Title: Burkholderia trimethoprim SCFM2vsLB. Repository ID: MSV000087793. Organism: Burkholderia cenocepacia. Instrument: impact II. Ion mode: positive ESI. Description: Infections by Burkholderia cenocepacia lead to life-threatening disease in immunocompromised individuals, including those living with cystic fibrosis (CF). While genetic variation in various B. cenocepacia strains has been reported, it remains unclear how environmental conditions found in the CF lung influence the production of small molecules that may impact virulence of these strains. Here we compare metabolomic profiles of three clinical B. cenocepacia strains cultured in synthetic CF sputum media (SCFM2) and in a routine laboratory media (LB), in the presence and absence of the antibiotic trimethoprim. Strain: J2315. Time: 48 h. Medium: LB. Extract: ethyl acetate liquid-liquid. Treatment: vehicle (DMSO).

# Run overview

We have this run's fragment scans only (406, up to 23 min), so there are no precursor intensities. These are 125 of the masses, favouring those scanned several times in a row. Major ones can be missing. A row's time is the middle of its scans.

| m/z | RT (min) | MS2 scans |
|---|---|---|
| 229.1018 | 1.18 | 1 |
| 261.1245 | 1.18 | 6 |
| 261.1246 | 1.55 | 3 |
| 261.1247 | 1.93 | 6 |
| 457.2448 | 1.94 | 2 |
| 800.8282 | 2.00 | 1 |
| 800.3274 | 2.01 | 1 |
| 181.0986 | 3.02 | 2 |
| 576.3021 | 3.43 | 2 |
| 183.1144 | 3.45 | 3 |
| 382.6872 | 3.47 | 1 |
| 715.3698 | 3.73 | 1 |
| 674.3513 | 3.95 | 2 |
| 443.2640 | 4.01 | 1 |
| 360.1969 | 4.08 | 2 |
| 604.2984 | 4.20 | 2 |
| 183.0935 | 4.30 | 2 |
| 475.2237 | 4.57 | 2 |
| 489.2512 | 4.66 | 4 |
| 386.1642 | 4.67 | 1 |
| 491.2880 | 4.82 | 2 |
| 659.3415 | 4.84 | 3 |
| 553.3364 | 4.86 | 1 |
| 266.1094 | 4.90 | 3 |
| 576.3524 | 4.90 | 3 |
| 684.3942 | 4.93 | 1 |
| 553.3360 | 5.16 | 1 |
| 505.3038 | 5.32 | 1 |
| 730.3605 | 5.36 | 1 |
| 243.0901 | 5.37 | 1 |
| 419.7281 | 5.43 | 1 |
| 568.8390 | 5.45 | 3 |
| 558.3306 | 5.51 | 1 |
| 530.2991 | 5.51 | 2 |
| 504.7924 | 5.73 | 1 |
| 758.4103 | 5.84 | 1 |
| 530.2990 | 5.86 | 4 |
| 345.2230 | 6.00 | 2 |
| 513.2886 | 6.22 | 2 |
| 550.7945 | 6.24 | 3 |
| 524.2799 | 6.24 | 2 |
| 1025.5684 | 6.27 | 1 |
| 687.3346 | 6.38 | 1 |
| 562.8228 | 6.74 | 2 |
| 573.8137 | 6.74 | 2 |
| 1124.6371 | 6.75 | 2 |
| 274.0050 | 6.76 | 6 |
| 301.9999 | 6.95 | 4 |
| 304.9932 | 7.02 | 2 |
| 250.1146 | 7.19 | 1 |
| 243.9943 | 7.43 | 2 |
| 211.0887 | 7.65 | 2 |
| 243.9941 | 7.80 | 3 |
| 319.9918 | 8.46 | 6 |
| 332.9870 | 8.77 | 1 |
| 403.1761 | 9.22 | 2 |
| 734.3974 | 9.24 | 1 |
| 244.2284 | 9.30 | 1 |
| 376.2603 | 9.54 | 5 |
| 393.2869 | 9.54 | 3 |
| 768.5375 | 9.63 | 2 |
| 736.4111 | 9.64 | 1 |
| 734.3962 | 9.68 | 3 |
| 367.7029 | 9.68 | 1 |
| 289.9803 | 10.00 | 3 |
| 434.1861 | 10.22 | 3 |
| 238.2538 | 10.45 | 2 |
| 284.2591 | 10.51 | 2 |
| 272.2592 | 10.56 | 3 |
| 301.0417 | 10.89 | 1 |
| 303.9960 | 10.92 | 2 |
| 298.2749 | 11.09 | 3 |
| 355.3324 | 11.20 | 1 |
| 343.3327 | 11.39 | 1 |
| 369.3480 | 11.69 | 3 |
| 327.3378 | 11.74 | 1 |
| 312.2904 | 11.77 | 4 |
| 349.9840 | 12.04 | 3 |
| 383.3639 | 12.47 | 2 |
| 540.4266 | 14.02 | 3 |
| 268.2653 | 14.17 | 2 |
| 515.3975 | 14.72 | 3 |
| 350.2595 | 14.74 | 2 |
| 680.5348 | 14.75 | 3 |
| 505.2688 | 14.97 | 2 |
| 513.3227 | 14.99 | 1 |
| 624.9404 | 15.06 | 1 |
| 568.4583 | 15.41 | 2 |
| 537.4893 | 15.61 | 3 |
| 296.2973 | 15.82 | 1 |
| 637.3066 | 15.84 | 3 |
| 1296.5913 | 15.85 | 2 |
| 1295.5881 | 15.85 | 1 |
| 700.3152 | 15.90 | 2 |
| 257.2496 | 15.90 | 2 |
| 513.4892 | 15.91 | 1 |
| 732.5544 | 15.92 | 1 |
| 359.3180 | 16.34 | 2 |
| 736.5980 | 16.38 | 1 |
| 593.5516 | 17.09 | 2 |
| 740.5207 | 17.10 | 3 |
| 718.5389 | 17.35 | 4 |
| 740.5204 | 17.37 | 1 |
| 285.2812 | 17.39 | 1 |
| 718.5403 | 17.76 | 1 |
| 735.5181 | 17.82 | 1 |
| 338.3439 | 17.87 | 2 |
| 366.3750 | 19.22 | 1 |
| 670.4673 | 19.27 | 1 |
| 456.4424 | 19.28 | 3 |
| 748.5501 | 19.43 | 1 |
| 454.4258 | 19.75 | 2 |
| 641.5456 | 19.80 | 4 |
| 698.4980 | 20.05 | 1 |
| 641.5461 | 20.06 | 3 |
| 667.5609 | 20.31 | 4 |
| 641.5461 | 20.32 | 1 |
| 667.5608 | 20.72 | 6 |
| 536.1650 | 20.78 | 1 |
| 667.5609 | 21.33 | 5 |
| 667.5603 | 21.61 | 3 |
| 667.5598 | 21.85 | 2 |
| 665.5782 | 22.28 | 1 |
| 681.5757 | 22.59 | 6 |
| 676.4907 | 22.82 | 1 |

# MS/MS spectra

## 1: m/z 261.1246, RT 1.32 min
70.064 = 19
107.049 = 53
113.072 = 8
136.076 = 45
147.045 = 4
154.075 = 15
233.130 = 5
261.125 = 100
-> Putatively cyclo(tyrosyl-prolyl) (C14H16N2O3, [M+H]+): O=C1C(Cc2ccc(O)cc2)N=C(O)C2CCCN12. Compound class: Organic acids and derivatives > Carboxylic acids and derivatives.
Peak formulas, by exact mass:
261.125 C14H17N2O3+ (precursor)
233.130 C13H17N2O2+
147.045 C9H7O2+
136.076 C8H10NO+ tyrosine immonium
113.072 C5H9N2O+
107.049 C7H7O+ hydroxybenzyl
70.064 C4H8N+ pyrrolinium (proline/pyrrolidine immonium)

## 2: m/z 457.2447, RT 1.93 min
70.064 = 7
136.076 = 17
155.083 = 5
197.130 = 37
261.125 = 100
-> Tentatively Mabetailiamide, CC(C)C1NC(=O)C2CCCN2C(=O)C(Cc2ccc(O)cc2)NC(=O)C2CCCN2C1=O or a related isomer (C24H32N4O5, [M+H]+). Class: Carboxylic acids and derivatives.
Peak formulas, by exact mass:
197.130 C10H17N2O2+
155.083 C7H11N2O2+
136.076 C8H10NO+
70.064 C4H8N+

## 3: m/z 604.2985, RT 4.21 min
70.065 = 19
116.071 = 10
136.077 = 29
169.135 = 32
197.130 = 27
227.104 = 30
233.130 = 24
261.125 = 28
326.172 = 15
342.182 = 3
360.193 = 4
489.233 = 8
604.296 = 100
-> Likely beta-casochemotide-1, CC(C)C(NC(=O)C1CCCN1C(=O)C(N)Cc1ccc(O)cc1)C(=O)NC(CCC(=O)O)C(=O)N1CCCC1C(=O)O or a close isomer (C29H41N5O9, [M+H]+). Class: Polypeptides.
Peak formulas, by exact mass:
604.296 C29H42N5O9+ (precursor)
489.233 C24H33N4O7+
342.182 C19H24N3O3+
197.130 C10H17N2O2+
169.135 C9H17N2O+
136.077 C8H10NO+
116.071 C5H10NO2+
70.065 C4H8N+

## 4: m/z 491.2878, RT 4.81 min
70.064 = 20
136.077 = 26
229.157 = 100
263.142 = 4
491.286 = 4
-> Tentatively tyrosyl-l-valyl-l-prolyl-l-leucine, CC(C)CC(NC(=O)C1CCCN1C(=O)C(NC(=O)C(N)Cc1ccc(O)cc1)C(C)C)C(=O)O or a related isomer (C25H38N4O6, [M+H]+).
Candidates for C25H38N4O6 [M+H]+, with the chance of each:
tyrosyl-l-valyl-l-prolyl-l-leucine, CC(C)CC(NC(=O)C1CCCN1C(=O)C(NC(=O)C(N)Cc1ccc(O)cc1)C(C)C)C(=O)O, p=0.27
CCC(C)C(NC(=O)C1CCCN1C(=O)C(NC(=O)C(N)Cc1ccc(O)cc1)C(C)C)C(=O)O (in silico), p=0.04
something else, p=0.69
Peak formulas, by exact mass:
491.286 C25H39N4O6+ (precursor)
136.077 C8H10NO+
70.064 C4H8N+

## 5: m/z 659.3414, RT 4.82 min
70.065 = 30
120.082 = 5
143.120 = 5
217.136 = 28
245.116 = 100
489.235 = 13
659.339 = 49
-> Likely CC(NC(=O)C(N)C(C)C)C(=O)N1CCCC1C(=O)NC(Cc1ccccc1)C(=O)N1CCCC1C(=O)NC(CCC(=O)O)C(=O)O or a close isomer (C32H46N6O9, [M+H]+). Class: Carboxylic acids and derivatives.
Peak formulas, by exact mass:
659.339 C32H47N6O9+ (precursor)
217.136 C13H17N2O+
120.082 C8H10N+
70.065 C4H8N+

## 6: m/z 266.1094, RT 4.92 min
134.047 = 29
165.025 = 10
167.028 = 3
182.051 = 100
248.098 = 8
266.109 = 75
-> Likely CSc1nc(NCC=C(C)CO)c2[nH]cnc2n1 (C11H15N5OS, [M+H]+). Class: Imidazopyrimidines.
Candidates for C11H15N5OS [M+H]+, with the chance of each:
CSc1nc(NCC=C(C)CO)c2[nH]cnc2n1, p=0.79
something else, p=0.21
Peak formulas, by exact mass:
266.109 C11H16N5OS+ (precursor)
248.098 C11H14N5S+

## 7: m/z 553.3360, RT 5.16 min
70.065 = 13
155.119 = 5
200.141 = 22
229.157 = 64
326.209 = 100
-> Tentatively CCC(C)C(NC(=O)C(N)CC(N)=O)C(=O)N1CCCC1C(=O)N1CCCC1C(=O)NC(CC(C)C)C(=O)O or a related isomer (C26H44N6O7, [M+H]+). Class: Polypeptides. A better scan would help confirm this.
Peak formulas, by exact mass:
155.119 C8H15N2O+
70.065 C4H8N+

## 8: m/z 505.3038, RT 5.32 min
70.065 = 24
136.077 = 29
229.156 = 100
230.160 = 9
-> Tentatively CCC(C)C(NC(=O)C1CCCN1C(=O)C(NC(=O)C(N)Cc1ccc(O)cc1)C(C)CC)C(=O)O or a related isomer (C26H40N4O6, [M+H]+).
Peak formulas, by exact mass:
136.077 C8H10NO+
70.065 C4H8N+

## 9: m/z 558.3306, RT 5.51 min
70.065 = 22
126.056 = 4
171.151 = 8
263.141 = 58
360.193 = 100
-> Likely CC(C)C(N)C(=O)NC(C(=O)N1CCCC1C(=O)N1CCCC1C(=O)NC(Cc1ccccc1)C(=O)O)C(C)C or a close isomer (C29H43N5O6, [M+H]+). Class: Polypeptides.
Peak formulas, by exact mass:
360.193 C19H26N3O4+
126.056 C6H8NO2+
70.065 C4H8N+

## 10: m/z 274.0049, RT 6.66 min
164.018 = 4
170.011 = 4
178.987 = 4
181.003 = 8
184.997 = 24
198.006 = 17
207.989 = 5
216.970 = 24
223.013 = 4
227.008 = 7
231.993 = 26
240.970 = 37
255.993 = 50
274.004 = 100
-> Formula C10H11NO2S3, ion [M+H]+. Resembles 7-hydroxy-5,8-bis(methylsulanyl)-4H-1,4-benzothiazin-3-one (Oc1cc(SC)c2c(c1SC)SCC(=O)N2) but not peak for peak; possibly an isomer. Class: Organoheterocyclic compounds / Benzothiazines.
Peak formulas, by exact mass:
274.004 C10H12NO2S3+ (precursor)
255.993 C10H10NOS3+
231.993 C8H10NOS3+
207.989 C9H6NOS2+

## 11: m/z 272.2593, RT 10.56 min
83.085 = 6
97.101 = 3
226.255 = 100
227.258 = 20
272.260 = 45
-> Tentatively 2-aminohexadecanoic acid, CCCCCCCCCCCCCCC(N)C(=O)O or a related isomer (C16H33NO2, [M+H]+). Class: Carboxylic acids and derivatives.
Peak formulas, by exact mass:
272.260 C16H34NO2+ (precursor)
226.255 C15H32N+
83.085 C6H11+

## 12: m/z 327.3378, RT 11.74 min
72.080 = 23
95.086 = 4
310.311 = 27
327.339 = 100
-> Likely palmitoylputrescine, CCCCCCCCCCCCCCCC(=O)NCCCCN or a close isomer (C20H42N2O, [M+H]+). Class: Fatty Acyls.
Peak formulas, by exact mass:
327.339 C20H43N2O+ (precursor)
310.311 C20H40NO+
95.086 C7H11+
72.080 C4H10N+

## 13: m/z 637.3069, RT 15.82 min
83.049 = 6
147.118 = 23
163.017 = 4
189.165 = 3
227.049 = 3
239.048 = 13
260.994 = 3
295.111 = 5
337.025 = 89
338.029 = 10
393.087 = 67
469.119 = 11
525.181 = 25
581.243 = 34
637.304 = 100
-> Tentatively CC(C)(C)c1ccc(OP2(=O)OCC3(CO2)COP(=O)(Oc2ccc(C(C)(C)C)cc2C(C)(C)C)OC3)c(C(C)(C)C)c1 (C33H50O8P2, [M+H]+).
Candidates for C33H50O8P2 [M+H]+, with the chance of each:
CC(C)(C)c1ccc(OP2(=O)OCC3(CO2)COP(=O)(Oc2ccc(C(C)(C)C)cc2C(C)(C)C)OC3)c(C(C)(C)C)c1, p=0.63
something else, p=0.37
Peak formulas, by exact mass:
637.304 C33H51O8P2+ (precursor)
581.243 C29H43O8P2+
525.181 C25H35O8P2+
469.119 C21H27O8P2+
393.087 C15H23O8P2+
147.118 C11H15+
83.049 C5H7O+

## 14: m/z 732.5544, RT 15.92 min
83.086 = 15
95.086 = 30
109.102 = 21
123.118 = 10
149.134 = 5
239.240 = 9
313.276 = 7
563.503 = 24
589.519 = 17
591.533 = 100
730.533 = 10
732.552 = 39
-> PE 35:1, C40H78NO8P, [M+H]+; phosphatidylethanolamine by its class-specific fragments.
Peak formulas, by exact mass:
732.552 C40H79NO8P+ (precursor)
591.533 C38H71O4+
589.519 C38H69O4+
563.503 C36H67O4+
149.134 C11H17+
123.118 C9H15+
109.102 C8H13+
95.086 C7H11+
83.086 C6H11+

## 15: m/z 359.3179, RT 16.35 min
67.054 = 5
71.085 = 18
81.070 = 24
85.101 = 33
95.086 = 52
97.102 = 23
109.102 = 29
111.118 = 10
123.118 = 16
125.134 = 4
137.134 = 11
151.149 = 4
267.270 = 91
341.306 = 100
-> Level 3: C21H42O4 | [M+H]+ | MG 18:0 or isomer. Class: monoacylglycerol.
Peak formulas, by exact mass:
341.306 C21H41O3+
267.270 C18H35O+
151.149 C11H19+
125.134 C9H17+
123.118 C9H15+
111.118 C8H15+
109.102 C8H13+
97.102 C7H13+
95.086 C7H11+
85.101 C6H13+
81.070 C6H9+
71.085 C5H11+
67.054 C5H7+

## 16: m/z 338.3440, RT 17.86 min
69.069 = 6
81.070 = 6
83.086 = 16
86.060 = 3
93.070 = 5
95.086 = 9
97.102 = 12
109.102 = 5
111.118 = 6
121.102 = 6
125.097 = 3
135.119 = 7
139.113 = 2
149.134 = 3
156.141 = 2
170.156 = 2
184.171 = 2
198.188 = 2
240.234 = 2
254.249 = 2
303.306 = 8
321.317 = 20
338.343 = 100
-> C22H43NO, [M+H]+: FA 22:1 amide or an isomer (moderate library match). Compound class: fatty acid amide.
Peak formulas, by exact mass:
338.343 C22H44NO+ (precursor)
321.317 C22H41O+
303.306 C22H39+
149.134 C11H17+
135.119 C10H15+
121.102 C9H13+
111.118 C8H15+
109.102 C8H13+
97.102 C7H13+
95.086 C7H11+
93.070 C7H9+
83.086 C6H11+
81.070 C6H9+
69.069 C5H9+

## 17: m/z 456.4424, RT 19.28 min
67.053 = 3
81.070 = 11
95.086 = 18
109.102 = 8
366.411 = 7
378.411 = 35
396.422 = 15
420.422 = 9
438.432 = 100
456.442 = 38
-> Likely the lipid Cer 28:0;O2 (C28H57NO3, [M+H]+).
Peak formulas, by exact mass:
456.442 C28H58NO3+ (precursor)
438.432 C28H56NO2+
420.422 C28H54NO+
396.422 C26H54NO+
378.411 C26H52N+
366.411 C25H52N+
109.102 C8H13+
95.086 C7H11+
81.070 C6H9+

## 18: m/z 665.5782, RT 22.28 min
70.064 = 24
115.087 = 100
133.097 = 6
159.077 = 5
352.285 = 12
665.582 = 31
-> Tentatively CCCCCCCCCC=CCCCCCCCCCC(=O)OC(CCCCCC)CCCCCCC(=O)NC(CCCN)C(=O)O or a related isomer (C40H76N2O5, [M+H]+). Class: Carboxylic acids and derivatives.
Peak formulas, by exact mass:
665.582 C40H77N2O5+ (precursor)
352.285 C21H38NO3+
159.077 C6H11N2O3+
133.097 C5H13N2O2+
115.087 C5H11N2O+
70.064 C4H8N+

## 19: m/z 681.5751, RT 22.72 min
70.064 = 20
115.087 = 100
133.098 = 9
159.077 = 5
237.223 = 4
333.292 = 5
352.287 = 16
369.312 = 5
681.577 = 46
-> Tentatively CCCCCCCCCCCCCC(CC(=O)NC(CCCN)C(=O)O)OC(=O)CC(O)CCCCCCCC1CC1CCCCCC or a related isomer (C40H76N2O6, [M+H]+). Class: Carboxylic acids and derivatives.
Peak formulas, by exact mass:
681.577 C40H77N2O6+ (precursor)
333.292 C21H37N2O+
237.223 C16H29O+
159.077 C6H11N2O3+
133.098 C5H13N2O2+
115.087 C5H11N2O+
70.064 C4H8N+

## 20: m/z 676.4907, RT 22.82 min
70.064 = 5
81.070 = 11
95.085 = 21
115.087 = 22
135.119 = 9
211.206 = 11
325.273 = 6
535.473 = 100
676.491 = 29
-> [M+H]+ of PE 31:1, C36H70NO8P (rule-based lipid annotation).
Peak formulas, by exact mass:
676.491 C36H71NO8P+ (precursor)
535.473 C34H63O4+
325.273 C20H37O3+
211.206 C14H27O+
95.085 C7H11+
81.070 C6H9+
70.064 C4H8N+

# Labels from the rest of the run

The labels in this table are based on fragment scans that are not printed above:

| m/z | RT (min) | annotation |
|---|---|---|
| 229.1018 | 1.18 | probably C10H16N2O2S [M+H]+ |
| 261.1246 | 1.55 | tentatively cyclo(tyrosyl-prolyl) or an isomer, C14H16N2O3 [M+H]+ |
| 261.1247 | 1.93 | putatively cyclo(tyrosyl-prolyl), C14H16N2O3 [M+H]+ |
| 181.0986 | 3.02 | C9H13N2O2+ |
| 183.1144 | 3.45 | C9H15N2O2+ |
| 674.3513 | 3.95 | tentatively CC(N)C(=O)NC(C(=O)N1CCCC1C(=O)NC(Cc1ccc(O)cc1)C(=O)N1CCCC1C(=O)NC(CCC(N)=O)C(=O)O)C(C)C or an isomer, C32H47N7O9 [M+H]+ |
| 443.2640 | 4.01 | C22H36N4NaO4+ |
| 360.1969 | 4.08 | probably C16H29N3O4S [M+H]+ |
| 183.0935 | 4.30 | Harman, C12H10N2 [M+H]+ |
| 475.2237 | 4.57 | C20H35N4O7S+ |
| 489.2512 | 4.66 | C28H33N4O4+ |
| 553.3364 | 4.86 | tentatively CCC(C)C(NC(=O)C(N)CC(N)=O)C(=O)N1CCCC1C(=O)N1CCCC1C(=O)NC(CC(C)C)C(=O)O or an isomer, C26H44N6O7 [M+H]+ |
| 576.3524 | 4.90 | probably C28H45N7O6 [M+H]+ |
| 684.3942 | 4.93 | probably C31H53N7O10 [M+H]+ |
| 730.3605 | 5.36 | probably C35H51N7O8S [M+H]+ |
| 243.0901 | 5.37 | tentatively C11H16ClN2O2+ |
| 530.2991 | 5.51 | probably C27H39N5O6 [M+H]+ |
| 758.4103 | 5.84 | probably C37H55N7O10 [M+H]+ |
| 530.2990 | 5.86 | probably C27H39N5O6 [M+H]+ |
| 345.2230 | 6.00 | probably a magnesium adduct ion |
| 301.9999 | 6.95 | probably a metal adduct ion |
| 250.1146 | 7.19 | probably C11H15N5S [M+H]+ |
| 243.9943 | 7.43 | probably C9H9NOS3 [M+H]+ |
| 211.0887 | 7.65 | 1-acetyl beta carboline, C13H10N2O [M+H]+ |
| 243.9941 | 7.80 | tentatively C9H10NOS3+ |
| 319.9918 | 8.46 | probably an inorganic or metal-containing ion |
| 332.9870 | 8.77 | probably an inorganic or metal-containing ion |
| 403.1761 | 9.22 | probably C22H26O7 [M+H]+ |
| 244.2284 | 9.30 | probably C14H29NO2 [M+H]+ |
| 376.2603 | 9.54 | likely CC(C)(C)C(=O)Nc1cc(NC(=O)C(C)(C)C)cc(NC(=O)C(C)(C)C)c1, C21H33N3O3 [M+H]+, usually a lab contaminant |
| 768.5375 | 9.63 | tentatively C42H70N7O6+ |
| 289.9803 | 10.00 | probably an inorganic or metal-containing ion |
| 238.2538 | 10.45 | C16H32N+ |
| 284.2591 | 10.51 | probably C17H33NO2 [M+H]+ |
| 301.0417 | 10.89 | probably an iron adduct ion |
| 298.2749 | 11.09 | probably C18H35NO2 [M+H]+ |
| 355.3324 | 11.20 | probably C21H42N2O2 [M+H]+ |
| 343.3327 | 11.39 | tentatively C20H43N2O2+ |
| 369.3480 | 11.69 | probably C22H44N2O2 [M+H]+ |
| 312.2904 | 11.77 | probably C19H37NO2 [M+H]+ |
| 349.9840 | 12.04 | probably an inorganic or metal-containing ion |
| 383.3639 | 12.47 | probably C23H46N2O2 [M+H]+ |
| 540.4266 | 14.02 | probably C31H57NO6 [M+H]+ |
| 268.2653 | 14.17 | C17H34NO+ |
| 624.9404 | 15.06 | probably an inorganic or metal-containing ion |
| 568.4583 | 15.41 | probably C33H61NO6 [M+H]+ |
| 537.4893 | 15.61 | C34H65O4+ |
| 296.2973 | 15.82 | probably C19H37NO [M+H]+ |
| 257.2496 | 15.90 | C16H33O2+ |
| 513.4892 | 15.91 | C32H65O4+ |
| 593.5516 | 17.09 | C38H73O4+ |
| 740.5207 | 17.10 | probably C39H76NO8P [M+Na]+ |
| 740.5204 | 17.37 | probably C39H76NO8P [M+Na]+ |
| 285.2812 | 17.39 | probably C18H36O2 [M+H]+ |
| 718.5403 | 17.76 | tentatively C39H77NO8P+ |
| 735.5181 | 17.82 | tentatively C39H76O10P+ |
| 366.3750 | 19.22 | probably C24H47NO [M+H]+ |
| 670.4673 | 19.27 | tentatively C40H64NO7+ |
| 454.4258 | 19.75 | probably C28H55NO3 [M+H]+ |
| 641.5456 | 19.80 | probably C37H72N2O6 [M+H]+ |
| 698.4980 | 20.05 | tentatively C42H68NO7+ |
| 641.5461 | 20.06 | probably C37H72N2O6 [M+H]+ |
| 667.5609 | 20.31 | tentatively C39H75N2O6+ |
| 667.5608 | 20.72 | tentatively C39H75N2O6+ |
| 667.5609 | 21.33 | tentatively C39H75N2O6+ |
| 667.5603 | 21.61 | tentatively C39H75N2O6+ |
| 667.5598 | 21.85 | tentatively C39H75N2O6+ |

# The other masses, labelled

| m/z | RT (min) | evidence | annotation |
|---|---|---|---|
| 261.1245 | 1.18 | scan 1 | putatively cyclo(tyrosyl-prolyl), C14H16N2O3 [M+H]+ |
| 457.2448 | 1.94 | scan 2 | tentatively Mabetailiamide or an isomer, C24H32N4O5 [M+H]+ |
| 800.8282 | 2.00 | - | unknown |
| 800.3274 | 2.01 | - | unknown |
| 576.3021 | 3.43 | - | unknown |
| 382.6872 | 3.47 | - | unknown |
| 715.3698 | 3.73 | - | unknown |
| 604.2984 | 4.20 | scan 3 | likely beta-casochemotide-1 or an isomer, C29H41N5O9 [M+H]+ |
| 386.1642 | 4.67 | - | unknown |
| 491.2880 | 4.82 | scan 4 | tentatively tyrosyl-l-valyl-l-prolyl-l-leucine or an isomer, C25H38N4O6 [M+H]+ |
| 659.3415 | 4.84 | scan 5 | likely CC(NC(=O)C(N)C(C)C)C(=O)N1CCCC1C(=O)NC(Cc1ccccc1)C(=O)N1CCCC1C(=O)NC(CCC(=O)O)C(=O)O or an isomer, C32H46N6O9 [M+H]+ |
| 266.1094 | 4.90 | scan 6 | likely CSc1nc(NCC=C(C)CO)c2[nH]cnc2n1, C11H15N5OS [M+H]+ |
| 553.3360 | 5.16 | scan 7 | tentatively CCC(C)C(NC(=O)C(N)CC(N)=O)C(=O)N1CCCC1C(=O)N1CCCC1C(=O)NC(CC(C)C)C(=O)O or an isomer, C26H44N6O7 [M+H]+ |
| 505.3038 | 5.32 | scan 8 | tentatively CCC(C)C(NC(=O)C1CCCN1C(=O)C(NC(=O)C(N)Cc1ccc(O)cc1)C(C)CC)C(=O)O or an isomer, C26H40N4O6 [M+H]+ |
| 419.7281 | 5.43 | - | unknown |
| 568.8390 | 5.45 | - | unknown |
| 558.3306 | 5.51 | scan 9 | likely CC(C)C(N)C(=O)NC(C(=O)N1CCCC1C(=O)N1CCCC1C(=O)NC(Cc1ccccc1)C(=O)O)C(C)C or an isomer, C29H43N5O6 [M+H]+ |
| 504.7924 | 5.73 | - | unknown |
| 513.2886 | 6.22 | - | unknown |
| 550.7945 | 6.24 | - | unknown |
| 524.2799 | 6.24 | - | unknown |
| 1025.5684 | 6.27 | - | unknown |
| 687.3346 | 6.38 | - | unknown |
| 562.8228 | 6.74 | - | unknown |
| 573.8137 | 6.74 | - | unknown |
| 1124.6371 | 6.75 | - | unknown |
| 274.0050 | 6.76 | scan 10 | tentatively 7-hydroxy-5,8-bis(methylsulanyl)-4H-1,4-benzothiazin-3-one or an isomer, C10H11NO2S3 [M+H]+ |
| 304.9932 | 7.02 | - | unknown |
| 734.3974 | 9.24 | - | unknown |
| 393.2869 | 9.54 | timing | probably [M+NH4]+ of the molecule that gives 376.2603 (C21H33N3O3), usually a lab contaminant |
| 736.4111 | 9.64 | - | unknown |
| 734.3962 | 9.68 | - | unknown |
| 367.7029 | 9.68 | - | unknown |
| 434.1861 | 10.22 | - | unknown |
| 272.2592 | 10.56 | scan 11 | tentatively 2-aminohexadecanoic acid or an isomer, C16H33NO2 [M+H]+ |
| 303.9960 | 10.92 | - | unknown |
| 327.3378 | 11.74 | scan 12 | likely palmitoylputrescine or an isomer, C20H42N2O [M+H]+ |
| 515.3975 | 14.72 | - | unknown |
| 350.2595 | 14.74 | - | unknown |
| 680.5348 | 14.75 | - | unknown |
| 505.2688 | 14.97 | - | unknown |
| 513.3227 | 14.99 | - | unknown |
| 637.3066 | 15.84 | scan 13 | tentatively CC(C)(C)c1ccc(OP2(=O)OCC3(CO2)COP(=O)(Oc2ccc(C(C)(C)C)cc2C(C)(C)C)OC3)c(C(C)(C)C)c1, C33H50O8P2 [M+H]+, usually a lab contaminant |
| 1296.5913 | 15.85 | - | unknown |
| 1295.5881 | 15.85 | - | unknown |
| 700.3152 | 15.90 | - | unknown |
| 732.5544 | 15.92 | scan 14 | PE 35:1, C40H78NO8P [M+H]+ |
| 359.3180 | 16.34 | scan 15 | tentatively MG 18:0 or an isomer, C21H42O4 [M+H]+ |
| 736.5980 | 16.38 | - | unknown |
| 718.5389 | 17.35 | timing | probably [M+H]+ of the molecule that gives 740.5204 (C39H76NO8P) |
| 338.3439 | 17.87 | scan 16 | tentatively FA 22:1 amide or an isomer, C22H43NO [M+H]+, usually a lab contaminant |
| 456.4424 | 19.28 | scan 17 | likely Cer 28:0;O2, C28H57NO3 [M+H]+ |
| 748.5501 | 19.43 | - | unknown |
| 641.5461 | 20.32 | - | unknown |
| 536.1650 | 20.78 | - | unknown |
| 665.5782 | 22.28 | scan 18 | tentatively CCCCCCCCCC=CCCCCCCCCCC(=O)OC(CCCCCC)CCCCCCC(=O)NC(CCCN)C(=O)O or an isomer, C40H76N2O5 [M+H]+ |
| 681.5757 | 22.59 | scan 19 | tentatively CCCCCCCCCCCCCC(CC(=O)NC(CCCN)C(=O)O)OC(=O)CC(O)CCCCCCCC1CC1CCCCCC or an isomer, C40H76N2O6 [M+H]+ |
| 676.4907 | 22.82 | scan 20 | PE 31:1, C36H70NO8P [M+H]+ |

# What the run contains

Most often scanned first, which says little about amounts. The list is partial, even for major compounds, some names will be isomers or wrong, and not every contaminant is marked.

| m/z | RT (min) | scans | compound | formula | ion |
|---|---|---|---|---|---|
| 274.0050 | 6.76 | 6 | tentatively 7-hydroxy-5,8-bis(methylsulanyl)-4H-1,4-benzothiazin-3-one or an isomer | C10H11NO2S3 | [M+H]+ |
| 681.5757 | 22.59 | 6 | tentatively CCCCCCCCCCCCCC(CC(=O)NC(CCCN)C(=O)O)OC(=O)CC(O)CCCCCCCC1CC1CCCCCC or an isomer | C40H76N2O6 | [M+H]+ |
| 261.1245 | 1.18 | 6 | putatively cyclo(tyrosyl-prolyl) | C14H16N2O3 | [M+H]+ |
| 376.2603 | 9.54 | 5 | likely CC(C)(C)C(=O)Nc1cc(NC(=O)C(C)(C)C)cc(NC(=O)C(C)(C)C)c1, usually a lab contaminant | C21H33N3O3 | [M+H]+ |
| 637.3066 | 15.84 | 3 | tentatively CC(C)(C)c1ccc(OP2(=O)OCC3(CO2)COP(=O)(Oc2ccc(C(C)(C)C)cc2C(C)(C)C)OC3)c(C(C)(C)C)c1, usually a lab contaminant | C33H50O8P2 | [M+H]+ |
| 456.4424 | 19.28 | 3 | likely Cer 28:0;O2 | C28H57NO3 | [M+H]+ |
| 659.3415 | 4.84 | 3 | likely CC(NC(=O)C(N)C(C)C)C(=O)N1CCCC1C(=O)NC(Cc1ccccc1)C(=O)N1CCCC1C(=O)NC(CCC(=O)O)C(=O)O or an isomer | C32H46N6O9 | [M+H]+ |
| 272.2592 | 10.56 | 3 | tentatively 2-aminohexadecanoic acid or an isomer | C16H33NO2 | [M+H]+ |
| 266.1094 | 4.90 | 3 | likely CSc1nc(NCC=C(C)CO)c2[nH]cnc2n1 | C11H15N5OS | [M+H]+ |
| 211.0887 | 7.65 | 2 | 1-acetyl beta carboline | C13H10N2O | [M+H]+ |
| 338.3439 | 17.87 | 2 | tentatively FA 22:1 amide or an isomer, usually a lab contaminant | C22H43NO | [M+H]+ |
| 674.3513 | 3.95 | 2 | tentatively CC(N)C(=O)NC(C(=O)N1CCCC1C(=O)NC(Cc1ccc(O)cc1)C(=O)N1CCCC1C(=O)NC(CCC(N)=O)C(=O)O)C(C)C or an isomer | C32H47N7O9 | [M+H]+ |
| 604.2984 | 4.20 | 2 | likely beta-casochemotide-1 or an isomer | C29H41N5O9 | [M+H]+ |
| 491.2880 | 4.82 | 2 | tentatively tyrosyl-l-valyl-l-prolyl-l-leucine or an isomer | C25H38N4O6 | [M+H]+ |
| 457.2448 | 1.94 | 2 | tentatively Mabetailiamide or an isomer | C24H32N4O5 | [M+H]+ |
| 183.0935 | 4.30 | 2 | Harman | C12H10N2 | [M+H]+ |
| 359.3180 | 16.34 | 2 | tentatively MG 18:0 or an isomer | C21H42O4 | [M+H]+ |
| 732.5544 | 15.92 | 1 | PE 35:1 | C40H78NO8P | [M+H]+ |
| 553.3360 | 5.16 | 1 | tentatively CCC(C)C(NC(=O)C(N)CC(N)=O)C(=O)N1CCCC1C(=O)N1CCCC1C(=O)NC(CC(C)C)C(=O)O or an isomer | C26H44N6O7 | [M+H]+ |
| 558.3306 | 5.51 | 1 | likely CC(C)C(N)C(=O)NC(C(=O)N1CCCC1C(=O)N1CCCC1C(=O)NC(Cc1ccccc1)C(=O)O)C(C)C or an isomer | C29H43N5O6 | [M+H]+ |
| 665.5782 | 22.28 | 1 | tentatively CCCCCCCCCC=CCCCCCCCCCC(=O)OC(CCCCCC)CCCCCCC(=O)NC(CCCN)C(=O)O or an isomer | C40H76N2O5 | [M+H]+ |
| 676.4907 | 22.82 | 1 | PE 31:1 | C36H70NO8P | [M+H]+ |
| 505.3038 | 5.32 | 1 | tentatively CCC(C)C(NC(=O)C1CCCN1C(=O)C(NC(=O)C(N)Cc1ccc(O)cc1)C(C)CC)C(=O)O or an isomer | C26H40N4O6 | [M+H]+ |
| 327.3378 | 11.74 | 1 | likely palmitoylputrescine or an isomer | C20H42N2O | [M+H]+ |